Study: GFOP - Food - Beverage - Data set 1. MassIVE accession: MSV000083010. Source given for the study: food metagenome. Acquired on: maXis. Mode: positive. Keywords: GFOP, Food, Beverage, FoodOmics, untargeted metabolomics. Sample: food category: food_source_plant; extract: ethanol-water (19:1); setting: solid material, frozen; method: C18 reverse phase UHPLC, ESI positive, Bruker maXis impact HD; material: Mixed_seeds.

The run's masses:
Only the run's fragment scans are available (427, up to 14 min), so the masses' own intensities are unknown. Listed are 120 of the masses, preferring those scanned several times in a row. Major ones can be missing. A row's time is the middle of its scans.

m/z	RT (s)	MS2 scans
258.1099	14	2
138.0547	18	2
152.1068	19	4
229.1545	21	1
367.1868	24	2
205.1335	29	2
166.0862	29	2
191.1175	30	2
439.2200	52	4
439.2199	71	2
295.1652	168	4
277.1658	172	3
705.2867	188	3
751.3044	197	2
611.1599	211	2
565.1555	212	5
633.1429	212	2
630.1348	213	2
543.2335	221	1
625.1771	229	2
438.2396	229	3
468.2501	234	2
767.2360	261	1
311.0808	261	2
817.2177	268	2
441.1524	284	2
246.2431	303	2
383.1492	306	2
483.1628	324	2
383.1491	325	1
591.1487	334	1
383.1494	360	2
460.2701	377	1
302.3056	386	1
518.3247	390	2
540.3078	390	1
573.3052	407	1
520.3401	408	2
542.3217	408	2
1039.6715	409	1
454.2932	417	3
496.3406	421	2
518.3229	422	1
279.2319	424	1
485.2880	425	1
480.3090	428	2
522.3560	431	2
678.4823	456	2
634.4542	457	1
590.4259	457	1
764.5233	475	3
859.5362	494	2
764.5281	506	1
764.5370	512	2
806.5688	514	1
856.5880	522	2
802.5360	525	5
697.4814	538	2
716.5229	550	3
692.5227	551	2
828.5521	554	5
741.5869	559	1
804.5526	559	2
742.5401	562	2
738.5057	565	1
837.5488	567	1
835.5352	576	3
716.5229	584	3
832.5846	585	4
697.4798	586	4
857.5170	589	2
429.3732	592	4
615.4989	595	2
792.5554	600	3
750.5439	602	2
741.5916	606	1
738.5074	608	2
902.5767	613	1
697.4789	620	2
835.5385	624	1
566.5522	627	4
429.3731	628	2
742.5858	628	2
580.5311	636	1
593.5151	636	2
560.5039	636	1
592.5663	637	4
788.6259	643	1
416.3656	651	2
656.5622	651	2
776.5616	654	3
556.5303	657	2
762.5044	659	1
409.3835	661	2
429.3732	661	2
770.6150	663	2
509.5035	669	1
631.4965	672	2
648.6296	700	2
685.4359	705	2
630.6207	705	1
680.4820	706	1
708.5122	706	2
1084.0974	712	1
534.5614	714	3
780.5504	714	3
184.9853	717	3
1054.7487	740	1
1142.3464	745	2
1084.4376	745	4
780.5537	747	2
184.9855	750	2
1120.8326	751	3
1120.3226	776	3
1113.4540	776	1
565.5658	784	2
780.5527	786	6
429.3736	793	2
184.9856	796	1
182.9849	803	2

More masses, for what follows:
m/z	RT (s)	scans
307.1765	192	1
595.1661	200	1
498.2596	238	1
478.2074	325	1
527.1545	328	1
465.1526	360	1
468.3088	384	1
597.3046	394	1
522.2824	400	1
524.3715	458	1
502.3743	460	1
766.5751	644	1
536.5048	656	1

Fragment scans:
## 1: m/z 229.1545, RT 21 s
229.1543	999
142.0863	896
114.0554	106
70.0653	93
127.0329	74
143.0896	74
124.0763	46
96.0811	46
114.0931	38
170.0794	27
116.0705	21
[M]+ of C11H21N2O3; best candidate, uncertain: Tmap, CC(C(=O)N1CCCC1C(=O)[O-])[N+](C)(C)C.
Assigned peaks:
  70.0653 C4H8N+
  96.0811 C6H10N+
  114.0554 C5H8NO2+
  124.0763 C7H10NO+
  142.0863 C7H12NO2+ loss of C4H9NO
  229.1543 precursor
Ranked candidates:
  Tmap, CC(C(=O)N1CCCC1C(=O)[O-])[N+](C)(C)C as [M]+ 0.68
  C[N+](C)(C)CCC(=O)N1CCCC1C(=O)O as [M]+ (in silico) 0.03
  not listed 0.29

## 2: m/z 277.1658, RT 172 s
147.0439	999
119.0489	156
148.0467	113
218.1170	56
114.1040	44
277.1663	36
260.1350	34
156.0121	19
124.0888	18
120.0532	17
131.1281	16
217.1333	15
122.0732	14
[M+H]+ of Coumaroyl agmatine (C14H20N4O2); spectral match. NC(N)=NCCCCNC(=O)C=Cc1ccc(O)cc1. (Cinnamic acids and derivatives).
Assigned peaks:
  119.0489 C8H7O+
  131.1281 C5H15N4+
  147.0439 C9H7O2+ coumaroyl acylium
  217.1333 C13H17N2O+ loss of CH4N2O
  218.1170 C13H16NO2+ loss of CH5N3
  277.1663 precursor

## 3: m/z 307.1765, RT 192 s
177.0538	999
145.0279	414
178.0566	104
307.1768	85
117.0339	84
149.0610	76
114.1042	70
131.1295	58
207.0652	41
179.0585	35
[M+H]+ of C15H22N4O3; best candidate, uncertain: Feruloyl agmatine, COc1cc(C=CC(=O)NCCCCNC(=N)N)ccc1O. Class: Cinnamic acids and derivatives.
Assigned peaks:
  117.0339 C8H5O+
  131.1295 C5H15N4+
  145.0279 C9H5O2+
  177.0538 C10H9O3+
  307.1768 precursor
Ranked candidates for C15H22N4O3 [M+H]+:
  Feruloyl agmatine, COc1cc(C=CC(=O)NCCCCNC(=N)N)ccc1O 0.58
  not listed 0.42

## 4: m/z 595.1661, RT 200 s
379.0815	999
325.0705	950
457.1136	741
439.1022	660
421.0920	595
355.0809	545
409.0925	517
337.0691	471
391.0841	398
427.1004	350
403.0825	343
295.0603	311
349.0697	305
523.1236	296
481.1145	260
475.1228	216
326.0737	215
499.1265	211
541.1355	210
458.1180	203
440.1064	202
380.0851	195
[M+H]+ of Vicenin 2 (C27H30O15); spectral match. O=c1cc(-c2ccc(O)cc2)oc2c(C3OC(CO)C(O)C(O)C3O)c(O)c(C3OC(CO)C(O)C(O)C3O)c(O)c12 Alternative with the same formula: 5,7-dihydroxy-3-(4-hydroxyphenyl)-6,8-bis[3,4,5-trihydroxy-6-(hydroxymethyl)oxan-2-yl]chromen-4-one (O=c1c(-c2ccc(O)cc2)coc2c(C3OC(CO)C(O)C(O)C3O)c(O)c(C3OC(CO)C(O)C(O)C3O)c(O)c12). Class: Phenylpropanoids and polyketides / Flavonoids.
Assigned peaks:
  295.0603 C17H11O5+
  325.0705 C18H13O6+
  337.0691 C19H13O6+
  355.0809 C19H15O7+
  427.1004 C22H19O9+
  457.1136 C23H21O10+
  475.1228 C23H23O11+
  481.1145 C25H21O10+
  523.1236 C27H23O11+
  541.1355 C27H25O12+ loss of 3 H2O

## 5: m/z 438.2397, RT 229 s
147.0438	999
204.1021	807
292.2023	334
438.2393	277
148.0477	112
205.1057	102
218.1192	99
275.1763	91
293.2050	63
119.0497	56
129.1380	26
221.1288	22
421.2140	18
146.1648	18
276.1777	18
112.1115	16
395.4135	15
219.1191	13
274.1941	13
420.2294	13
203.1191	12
[M+H]+, C25H31N3O4, O=C(C=Cc1ccc(O)cc1)NCCCCNCCCNC(=O)C=Cc1ccc(O)cc1, Dicoumaroyl Spermidine [level 2]. Compound class: Benzenoids > Benzene and substituted derivatives.
Assigned peaks:
  119.0497 C8H7O+
  129.1380 C7H17N2+
  146.1648 C7H20N3+
  147.0438 C9H7O2+ coumaroyl acylium
  204.1021 C12H14NO2+
  221.1288 C12H17N2O2+
  275.1763 C16H23N2O2+
  292.2023 C16H26N3O2+
  438.2393 precursor

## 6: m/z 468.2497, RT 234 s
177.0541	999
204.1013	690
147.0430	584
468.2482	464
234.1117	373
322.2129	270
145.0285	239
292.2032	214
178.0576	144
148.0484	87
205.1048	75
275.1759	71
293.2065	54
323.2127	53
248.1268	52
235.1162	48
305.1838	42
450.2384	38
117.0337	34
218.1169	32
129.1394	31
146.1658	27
[M+H]+ of C26H33N3O5; a weak lead is COc1cc(C=CC(=O)NCCCCN(CCCN)C(=O)C=Cc2ccc(O)cc2)ccc1O or something close to it. Class: Cinnamic acids and derivatives.
Assigned peaks:
  145.0285 C9H5O2+
  147.0430 C7H5N3O+•
  177.0541 C10H9O3+
  204.1013 C12H14NO2+
  234.1117 C13H16NO3+
  248.1268 C14H18NO3+
  275.1759 C16H23N2O2+
  322.2129 C17H28N3O3+
  323.2127 C21H27N2O+
  468.2482 precursor
Ranked candidates for C26H33N3O5 [M+H]+:
  COc1cc(C=CC(=O)NCCCCN(CCCN)C(=O)C=Cc2ccc(O)cc2)ccc1O 0.12
  COc1cc(C=CC(=O)NCCCCNCCCNC(=O)C=Cc2ccc(O)cc2)ccc1O 0.11
  COc1cc(C=CC(=O)N(CCCCN)CCCNC(=O)C=Cc2ccc(O)cc2)ccc1O 0.10
  COc1cc(C=CC(=O)NCCCNCCCCNC(=O)C=Cc2ccc(O)cc2)ccc1O 0.05
  not listed 0.62

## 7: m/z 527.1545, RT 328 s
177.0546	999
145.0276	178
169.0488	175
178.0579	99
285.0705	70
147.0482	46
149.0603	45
[M+H-H2O]+ of C27H28O12; a weak lead is COc1ccc(C=CC(=O)OC2CC(O)(C(=O)O)CC(O)C2OC(=O)C=Cc2ccc(O)c(OC)c2)cc1O or something close to it.
Assigned peaks:
  145.0276 C9H5O2+
  149.0603 C9H9O2+
  169.0488 C8H9O4+
  177.0546 C10H9O3+
Ranked candidates for C27H28O12 [M+H-H2O]+:
  COc1ccc(C=CC(=O)OC2CC(O)(C(=O)O)CC(O)C2OC(=O)C=Cc2ccc(O)c(OC)c2)cc1O 0.06
  4,5-Diferuloylquinic acid, COc1cc(C=CC(=O)OC2CC(O)(C(=O)O)CC(O)C2OC(=O)C=Cc2ccc(O)c(OC)c2)ccc1O 0.06
  not listed 0.88

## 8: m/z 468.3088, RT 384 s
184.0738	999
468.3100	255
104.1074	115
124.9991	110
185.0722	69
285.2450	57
lysophosphatidylcholine; LPC 14:0; C22H46NO7P; [M+H]+.
Assigned peaks:
  104.1074 C5H14NO+
  124.9991 C2H6O4P+
  468.3100 precursor

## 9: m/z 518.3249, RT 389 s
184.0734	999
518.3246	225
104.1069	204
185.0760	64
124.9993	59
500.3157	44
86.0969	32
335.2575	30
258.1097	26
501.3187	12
LPC 18:3, C26H48NO7P, [M+H]+; lysophosphatidylcholine by its class-specific fragments.
Assigned peaks:
  104.1069 C5H14NO+
  124.9993 C2H6O4P+
  500.3157 C26H47NO6P+ loss of H2O
  518.3246 precursor

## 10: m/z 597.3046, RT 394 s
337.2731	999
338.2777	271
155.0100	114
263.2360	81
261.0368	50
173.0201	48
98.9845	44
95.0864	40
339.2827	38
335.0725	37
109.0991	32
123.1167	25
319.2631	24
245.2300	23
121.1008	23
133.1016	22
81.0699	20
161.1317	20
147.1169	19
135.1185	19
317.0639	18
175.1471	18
Tentatively the lipid LPI 18:2 (C27H49O12P, [M+H]+).
Assigned peaks:
  95.0864 C7H11+
  98.9845 H4O4P+
  155.0100 C3H8O5P+
  173.0201 C3H10O6P+
  261.0368 C6H14O9P+
  263.2360 C18H31O+
  337.2731 C21H37O3+

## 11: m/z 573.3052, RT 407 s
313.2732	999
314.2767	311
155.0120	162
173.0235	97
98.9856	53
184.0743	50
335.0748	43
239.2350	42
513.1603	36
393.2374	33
Likely the lipid LPI 16:0 (C25H49O12P, [M+H]+).
Assigned peaks:
  313.2732 C19H37O3+
  335.0748 C9H20O11P+

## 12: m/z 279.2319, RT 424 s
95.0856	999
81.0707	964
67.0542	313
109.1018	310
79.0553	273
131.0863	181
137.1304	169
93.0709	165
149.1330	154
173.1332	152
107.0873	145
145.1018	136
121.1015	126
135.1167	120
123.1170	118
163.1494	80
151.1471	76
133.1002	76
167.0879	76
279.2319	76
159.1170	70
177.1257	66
Likely the lipid FA 18:3 (C18H30O2, [M+H]+).
Assigned peaks:
  67.0542 C5H7+
  81.0707 C6H9+
  95.0856 C7H11+
  109.1018 C8H13+
  121.1015 C9H13+
  123.1170 C9H15+
  131.0863 C10H11+
  133.1002 C10H13+
  135.1167 C10H15+
  145.1018 C11H13+
  149.1330 C11H17+
  151.1471 C11H19+
  279.2319 precursor

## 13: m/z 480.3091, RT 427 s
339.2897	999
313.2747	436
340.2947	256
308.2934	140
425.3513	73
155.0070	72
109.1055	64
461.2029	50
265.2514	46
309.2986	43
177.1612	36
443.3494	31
Level 3: LPE 18:1 | C23H46NO7P | [M+H]+.
Assigned peaks:
  265.2514 C18H33O+
  308.2934 C20H38NO+
  313.2747 C19H37O3+
  339.2897 C21H39O3+

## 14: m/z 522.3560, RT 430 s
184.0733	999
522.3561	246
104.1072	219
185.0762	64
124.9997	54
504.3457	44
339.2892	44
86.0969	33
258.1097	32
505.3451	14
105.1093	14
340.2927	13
LPC 18:1, C26H52NO7P, [M+H]+; lysophosphatidylcholine by its class-specific fragments.
Assigned peaks:
  104.1072 C5H14NO+
  124.9997 C2H6O4P+
  339.2892 C21H39O3+
  504.3457 C26H51NO6P+ loss of H2O
  522.3561 precursor

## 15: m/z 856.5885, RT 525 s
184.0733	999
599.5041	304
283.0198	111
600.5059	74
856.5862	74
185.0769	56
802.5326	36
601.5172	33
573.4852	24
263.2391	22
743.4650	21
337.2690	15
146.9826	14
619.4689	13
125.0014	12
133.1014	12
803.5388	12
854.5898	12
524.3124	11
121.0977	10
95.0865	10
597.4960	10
PC 42:9, C50H82NO8P, [M+H]+; phosphatidylcholine by its class-specific fragments. Only the total of carbons and double bonds is known.
Assigned peaks:
  599.5041 C39H67O4+
  856.5862 precursor

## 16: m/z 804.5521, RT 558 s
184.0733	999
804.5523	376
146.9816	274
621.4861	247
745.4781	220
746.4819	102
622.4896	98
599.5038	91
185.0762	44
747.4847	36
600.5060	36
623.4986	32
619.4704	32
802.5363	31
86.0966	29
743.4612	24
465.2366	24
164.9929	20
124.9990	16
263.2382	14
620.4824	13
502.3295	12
Lipid PC 38:7 (C46H78NO8P, [M+H]+); chains and positions are not fixed.
Assigned peaks:
  599.5038 C39H67O4+
  745.4781 C43H70O8P+ loss of C3H9N
  804.5523 precursor

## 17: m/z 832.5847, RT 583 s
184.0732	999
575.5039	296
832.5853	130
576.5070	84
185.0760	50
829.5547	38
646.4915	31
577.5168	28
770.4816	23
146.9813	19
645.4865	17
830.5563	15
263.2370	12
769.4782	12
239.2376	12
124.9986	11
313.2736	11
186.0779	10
PC 40:7, C48H82NO8P, [M+H]+; phosphatidylcholine by its class-specific fragments.
Assigned peaks:
  575.5039 C37H67O4+
  832.5853 precursor

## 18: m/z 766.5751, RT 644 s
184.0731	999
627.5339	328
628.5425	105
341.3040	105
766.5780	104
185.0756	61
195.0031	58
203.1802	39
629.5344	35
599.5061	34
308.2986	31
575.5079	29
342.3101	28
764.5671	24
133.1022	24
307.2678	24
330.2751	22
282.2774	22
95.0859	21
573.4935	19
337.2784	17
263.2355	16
[M+H]+ of PC O-36:5, C44H80NO7P (rule-based lipid annotation).
Assigned peaks:
  341.3040 C21H41O3+
  627.5339 C41H71O4+
  628.5425 C37H75NO4P+
  766.5780 precursor

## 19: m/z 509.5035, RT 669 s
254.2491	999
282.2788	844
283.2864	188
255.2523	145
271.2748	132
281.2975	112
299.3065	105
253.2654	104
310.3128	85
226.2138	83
[M+H]+ of C32H64N2O2; a weak lead is N-[2-(tetradecanoylamino)ethyl]hexadecanamide, CCCCCCCCCCCCCCCC(=O)NCCNC(=O)CCCCCCCCCCCCC or something close to it. Class: Fatty Acyls.
Assigned peaks:
  254.2491 C16H32NO+
  271.2748 C16H35N2O+
  282.2788 C18H36NO+
  299.3065 C18H39N2O+

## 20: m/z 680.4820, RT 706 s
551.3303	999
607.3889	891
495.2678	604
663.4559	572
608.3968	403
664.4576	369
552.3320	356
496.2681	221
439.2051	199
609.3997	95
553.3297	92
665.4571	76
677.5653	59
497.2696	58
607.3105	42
Likely Tris(2,4-di-tert-butylphenyl)phosphate, CC(C)(C)c1ccc(OP(=O)(Oc2ccc(C(C)(C)C)cc2C(C)(C)C)Oc2ccc(C(C)(C)C)cc2C(C)(C)C)c(C(C)(C)C)c1 (C42H63O4P, [M+NH4]+). Class: Organic phosphoric acids and derivatives.
Assigned peaks:
  439.2051 C26H32O4P+
  495.2678 C30H40O4P+
  551.3303 C34H48O4P+
  607.3889 C38H56O4P+ loss of C4H11N
  608.3968 C38H57O4P+•
  663.4559 C42H64O4P+ loss of NH3
  664.4576 C42H65O4P+•
Ranked candidates for C42H63O4P [M+NH4]+:
  Tris(2,4-di-tert-butylphenyl)phosphate, CC(C)(C)c1ccc(OP(=O)(Oc2ccc(C(C)(C)C)cc2C(C)(C)C)Oc2ccc(C(C)(C)C)cc2C(C)(C)C)c(C(C)(C)C)c1 0.83
  not listed 0.17

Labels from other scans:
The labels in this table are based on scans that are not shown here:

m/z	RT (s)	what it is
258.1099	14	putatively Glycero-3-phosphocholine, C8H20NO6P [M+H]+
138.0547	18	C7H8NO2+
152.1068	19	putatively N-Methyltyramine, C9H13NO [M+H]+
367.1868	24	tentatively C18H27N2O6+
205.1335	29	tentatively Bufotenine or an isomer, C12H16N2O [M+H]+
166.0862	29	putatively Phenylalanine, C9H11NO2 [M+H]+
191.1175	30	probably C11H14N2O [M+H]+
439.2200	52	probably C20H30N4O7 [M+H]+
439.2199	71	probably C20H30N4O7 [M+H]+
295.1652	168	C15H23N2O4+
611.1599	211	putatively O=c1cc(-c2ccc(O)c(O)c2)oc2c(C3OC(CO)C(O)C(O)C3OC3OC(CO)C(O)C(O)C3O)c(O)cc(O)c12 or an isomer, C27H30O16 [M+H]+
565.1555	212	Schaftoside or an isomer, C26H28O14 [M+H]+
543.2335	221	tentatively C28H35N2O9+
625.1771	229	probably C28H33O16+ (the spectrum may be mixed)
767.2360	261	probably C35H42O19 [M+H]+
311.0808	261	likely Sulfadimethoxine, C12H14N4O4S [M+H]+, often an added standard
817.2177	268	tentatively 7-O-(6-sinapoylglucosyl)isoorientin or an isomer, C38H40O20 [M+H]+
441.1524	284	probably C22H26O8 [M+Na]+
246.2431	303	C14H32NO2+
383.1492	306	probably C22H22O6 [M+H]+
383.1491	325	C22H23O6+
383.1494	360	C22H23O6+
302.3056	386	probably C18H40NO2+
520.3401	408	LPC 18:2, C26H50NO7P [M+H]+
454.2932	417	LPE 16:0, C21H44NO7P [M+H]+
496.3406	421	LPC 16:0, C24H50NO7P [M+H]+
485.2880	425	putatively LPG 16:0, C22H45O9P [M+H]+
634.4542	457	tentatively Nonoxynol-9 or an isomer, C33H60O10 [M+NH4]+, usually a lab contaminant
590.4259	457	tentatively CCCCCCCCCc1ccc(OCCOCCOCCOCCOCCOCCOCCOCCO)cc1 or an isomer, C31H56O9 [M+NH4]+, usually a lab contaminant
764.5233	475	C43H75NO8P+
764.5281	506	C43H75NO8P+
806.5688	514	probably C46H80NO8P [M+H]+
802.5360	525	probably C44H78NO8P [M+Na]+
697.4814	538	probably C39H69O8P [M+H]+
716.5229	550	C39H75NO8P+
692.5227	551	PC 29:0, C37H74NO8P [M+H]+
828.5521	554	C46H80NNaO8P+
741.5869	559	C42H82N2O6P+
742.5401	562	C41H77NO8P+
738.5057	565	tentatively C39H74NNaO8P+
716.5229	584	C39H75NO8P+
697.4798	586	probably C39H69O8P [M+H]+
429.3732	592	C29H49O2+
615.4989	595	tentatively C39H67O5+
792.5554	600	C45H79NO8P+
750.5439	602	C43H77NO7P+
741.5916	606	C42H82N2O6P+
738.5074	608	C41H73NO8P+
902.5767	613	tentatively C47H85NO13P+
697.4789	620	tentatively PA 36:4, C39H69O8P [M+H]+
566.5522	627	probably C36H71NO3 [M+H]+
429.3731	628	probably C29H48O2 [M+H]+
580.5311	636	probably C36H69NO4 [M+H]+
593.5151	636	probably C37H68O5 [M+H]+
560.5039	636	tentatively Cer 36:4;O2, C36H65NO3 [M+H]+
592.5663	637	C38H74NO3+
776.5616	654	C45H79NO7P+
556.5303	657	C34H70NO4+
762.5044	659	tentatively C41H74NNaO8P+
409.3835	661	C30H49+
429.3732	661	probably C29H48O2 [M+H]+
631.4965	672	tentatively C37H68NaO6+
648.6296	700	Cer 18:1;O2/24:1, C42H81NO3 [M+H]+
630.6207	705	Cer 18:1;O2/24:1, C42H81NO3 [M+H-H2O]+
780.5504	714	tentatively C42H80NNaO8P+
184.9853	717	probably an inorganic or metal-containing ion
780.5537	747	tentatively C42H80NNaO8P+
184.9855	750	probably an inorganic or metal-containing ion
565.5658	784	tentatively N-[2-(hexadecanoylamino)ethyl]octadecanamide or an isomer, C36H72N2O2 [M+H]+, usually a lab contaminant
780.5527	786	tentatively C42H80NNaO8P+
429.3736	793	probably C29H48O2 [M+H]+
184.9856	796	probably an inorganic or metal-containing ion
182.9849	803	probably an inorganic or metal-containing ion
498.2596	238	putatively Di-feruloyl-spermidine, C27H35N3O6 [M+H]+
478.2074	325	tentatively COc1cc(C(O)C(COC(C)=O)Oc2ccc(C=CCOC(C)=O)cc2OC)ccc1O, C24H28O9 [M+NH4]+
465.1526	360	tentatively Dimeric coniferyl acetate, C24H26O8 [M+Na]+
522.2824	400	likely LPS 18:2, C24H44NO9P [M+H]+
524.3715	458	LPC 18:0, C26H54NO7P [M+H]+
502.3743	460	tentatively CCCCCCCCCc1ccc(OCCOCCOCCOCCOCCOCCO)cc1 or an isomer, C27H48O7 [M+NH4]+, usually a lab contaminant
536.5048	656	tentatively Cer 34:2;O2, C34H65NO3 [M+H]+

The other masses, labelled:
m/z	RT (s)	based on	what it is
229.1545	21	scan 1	tentatively Tmap, C11H21N2O3 [M]+
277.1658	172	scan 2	putatively Coumaroyl agmatine, C14H20N4O2 [M+H]+
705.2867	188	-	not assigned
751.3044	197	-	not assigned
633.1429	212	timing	probably [M+Na]+ of the molecule that gives 611.1599 (C27H30O16)
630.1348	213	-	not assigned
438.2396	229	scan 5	putatively Dicoumaroyl Spermidine, C25H31N3O4 [M+H]+
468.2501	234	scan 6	tentatively COc1cc(C=CC(=O)NCCCCN(CCCN)C(=O)C=Cc2ccc(O)cc2)ccc1O or an isomer, C26H33N3O5 [M+H]+
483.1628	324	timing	probably [M+Na]+ of the molecule that gives 478.2074 (C24H28O9)
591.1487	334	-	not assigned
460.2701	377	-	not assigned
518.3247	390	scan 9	LPC 18:3, C26H48NO7P [M+H]+
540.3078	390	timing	probably [M+Na]+ of the molecule that gives 518.3247 (LPC 18:3)
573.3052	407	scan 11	likely LPI 16:0, C25H49O12P [M+H]+
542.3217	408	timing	probably [M+Na]+ of the molecule that gives 520.3401 (LPC 18:2)
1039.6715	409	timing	probably [2M+H]+ of the molecule that gives 520.3401 (LPC 18:2)
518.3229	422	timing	probably [M+Na]+ of the molecule that gives 496.3406 (LPC 16:0)
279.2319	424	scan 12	likely FA 18:3, C18H30O2 [M+H]+
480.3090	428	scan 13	LPE 18:1, C23H46NO7P [M+H]+
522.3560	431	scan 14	LPC 18:1, C26H52NO7P [M+H]+
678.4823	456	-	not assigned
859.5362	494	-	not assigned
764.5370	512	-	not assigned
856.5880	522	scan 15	PC 42:9, C50H82NO8P [M+H]+
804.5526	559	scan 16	PC 38:7, C46H78NO8P [M+H]+
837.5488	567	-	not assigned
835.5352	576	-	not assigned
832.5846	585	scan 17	PC 40:7, C48H82NO8P [M+H]+
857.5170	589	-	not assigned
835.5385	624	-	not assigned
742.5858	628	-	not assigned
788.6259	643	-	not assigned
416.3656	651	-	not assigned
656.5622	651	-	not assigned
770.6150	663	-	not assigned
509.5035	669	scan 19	tentatively N-[2-(tetradecanoylamino)ethyl]hexadecanamide or an isomer, C32H64N2O2 [M+H]+, usually a lab contaminant
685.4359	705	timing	probably [M+Na]+ of the molecule that gives 680.4820 (likely Tris(2,4-di-tert-butylphenyl)phosphate), usually a lab contaminant
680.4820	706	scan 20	likely Tris(2,4-di-tert-butylphenyl)phosphate, C42H63O4P [M+NH4]+, usually a lab contaminant
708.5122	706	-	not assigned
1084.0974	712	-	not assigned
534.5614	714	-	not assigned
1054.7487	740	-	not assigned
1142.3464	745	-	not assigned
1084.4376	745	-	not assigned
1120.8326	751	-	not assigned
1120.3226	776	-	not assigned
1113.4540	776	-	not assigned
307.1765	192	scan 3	tentatively Feruloyl agmatine, C15H22N4O3 [M+H]+
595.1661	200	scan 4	putatively Vicenin 2 or an isomer, C27H30O15 [M+H]+
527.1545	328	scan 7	tentatively COc1ccc(C=CC(=O)OC2CC(O)(C(=O)O)CC(O)C2OC(=O)C=Cc2ccc(O)c(OC)c2)cc1O or an isomer, C27H28O12 [M+H-H2O]+
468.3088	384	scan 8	LPC 14:0, C22H46NO7P [M+H]+
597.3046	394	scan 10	tentatively LPI 18:2, C27H49O12P [M+H]+
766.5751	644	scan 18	PC O-36:5, C44H80NO7P [M+H]+

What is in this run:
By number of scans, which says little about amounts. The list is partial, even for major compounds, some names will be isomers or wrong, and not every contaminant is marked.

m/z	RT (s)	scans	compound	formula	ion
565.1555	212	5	Schaftoside or an isomer	C26H28O14	[M+H]+
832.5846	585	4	PC 40:7	C48H82NO8P	[M+H]+
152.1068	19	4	putatively N-Methyltyramine	C9H13NO	[M+H]+
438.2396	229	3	putatively Dicoumaroyl Spermidine	C25H31N3O4	[M+H]+
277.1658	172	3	putatively Coumaroyl agmatine	C14H20N4O2	[M+H]+
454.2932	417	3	LPE 16:0	C21H44NO7P	[M+H]+
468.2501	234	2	tentatively COc1cc(C=CC(=O)NCCCCN(CCCN)C(=O)C=Cc2ccc(O)cc2)ccc1O or an isomer	C26H33N3O5	[M+H]+
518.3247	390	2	LPC 18:3	C26H48NO7P	[M+H]+
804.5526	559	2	PC 38:7	C46H78NO8P	[M+H]+
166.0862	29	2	putatively Phenylalanine	C9H11NO2	[M+H]+
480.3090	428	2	LPE 18:1	C23H46NO7P	[M+H]+
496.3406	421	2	LPC 16:0	C24H50NO7P	[M+H]+
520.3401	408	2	LPC 18:2	C26H50NO7P	[M+H]+
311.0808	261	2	likely Sulfadimethoxine, often an added standard	C12H14N4O4S	[M+H]+
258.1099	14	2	putatively Glycero-3-phosphocholine	C8H20NO6P	[M+H]+
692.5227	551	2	PC 29:0	C37H74NO8P	[M+H]+
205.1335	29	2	tentatively Bufotenine or an isomer	C12H16N2O	[M+H]+
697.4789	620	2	tentatively PA 36:4	C39H69O8P	[M+H]+
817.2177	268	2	tentatively 7-O-(6-sinapoylglucosyl)isoorientin or an isomer	C38H40O20	[M+H]+
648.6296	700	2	Cer 18:1;O2/24:1	C42H81NO3	[M+H]+
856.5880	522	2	PC 42:9	C50H82NO8P	[M+H]+
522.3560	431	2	LPC 18:1	C26H52NO7P	[M+H]+
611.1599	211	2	putatively O=c1cc(-c2ccc(O)c(O)c2)oc2c(C3OC(CO)C(O)C(O)C3OC3OC(CO)C(O)C(O)C3O)c(O)cc(O)c12 or an isomer	C27H30O16	[M+H]+
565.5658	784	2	tentatively N-[2-(hexadecanoylamino)ethyl]octadecanamide or an isomer, usually a lab contaminant	C36H72N2O2	[M+H]+
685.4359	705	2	likely Tris(2,4-di-tert-butylphenyl)phosphate, usually a lab contaminant	C42H63O4P	probably [M+Na]+
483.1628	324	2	tentatively COc1cc(C(O)C(COC(C)=O)Oc2ccc(C=CCOC(C)=O)cc2OC)ccc1O	C24H28O9	probably [M+Na]+
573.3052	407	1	likely LPI 16:0	C25H49O12P	[M+H]+
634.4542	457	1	tentatively Nonoxynol-9 or an isomer, usually a lab contaminant	C33H60O10	[M+NH4]+
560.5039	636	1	tentatively Cer 36:4;O2	C36H65NO3	[M+H]+
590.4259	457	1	tentatively CCCCCCCCCc1ccc(OCCOCCOCCOCCOCCOCCOCCOCCO)cc1 or an isomer, usually a lab contaminant	C31H56O9	[M+NH4]+
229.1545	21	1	tentatively Tmap	C11H21N2O3	[M]+
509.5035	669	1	tentatively N-[2-(tetradecanoylamino)ethyl]hexadecanamide or an isomer, usually a lab contaminant	C32H64N2O2	[M+H]+
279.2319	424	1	likely FA 18:3	C18H30O2	[M+H]+
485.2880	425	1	putatively LPG 16:0	C22H45O9P	[M+H]+
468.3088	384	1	LPC 14:0	C22H46NO7P	[M+H]+
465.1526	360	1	tentatively Dimeric coniferyl acetate	C24H26O8	[M+Na]+
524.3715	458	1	LPC 18:0	C26H54NO7P	[M+H]+
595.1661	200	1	putatively Vicenin 2 or an isomer	C27H30O15	[M+H]+
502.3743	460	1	tentatively CCCCCCCCCc1ccc(OCCOCCOCCOCCOCCOCCO)cc1 or an isomer, usually a lab contaminant	C27H48O7	[M+NH4]+
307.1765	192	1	tentatively Feruloyl agmatine	C15H22N4O3	[M+H]+
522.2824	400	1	likely LPS 18:2	C24H44NO9P	[M+H]+
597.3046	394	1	tentatively LPI 18:2	C27H49O12P	[M+H]+
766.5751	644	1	PC O-36:5	C44H80NO7P	[M+H]+
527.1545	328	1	tentatively COc1ccc(C=CC(=O)OC2CC(O)(C(=O)O)CC(O)C2OC(=O)C=Cc2ccc(O)c(OC)c2)cc1O or an isomer	C27H28O12	[M+H-H2O]+
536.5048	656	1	tentatively Cer 34:2;O2	C34H65NO3	[M+H]+
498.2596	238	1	putatively Di-feruloyl-spermidine	C27H35N3O6	[M+H]+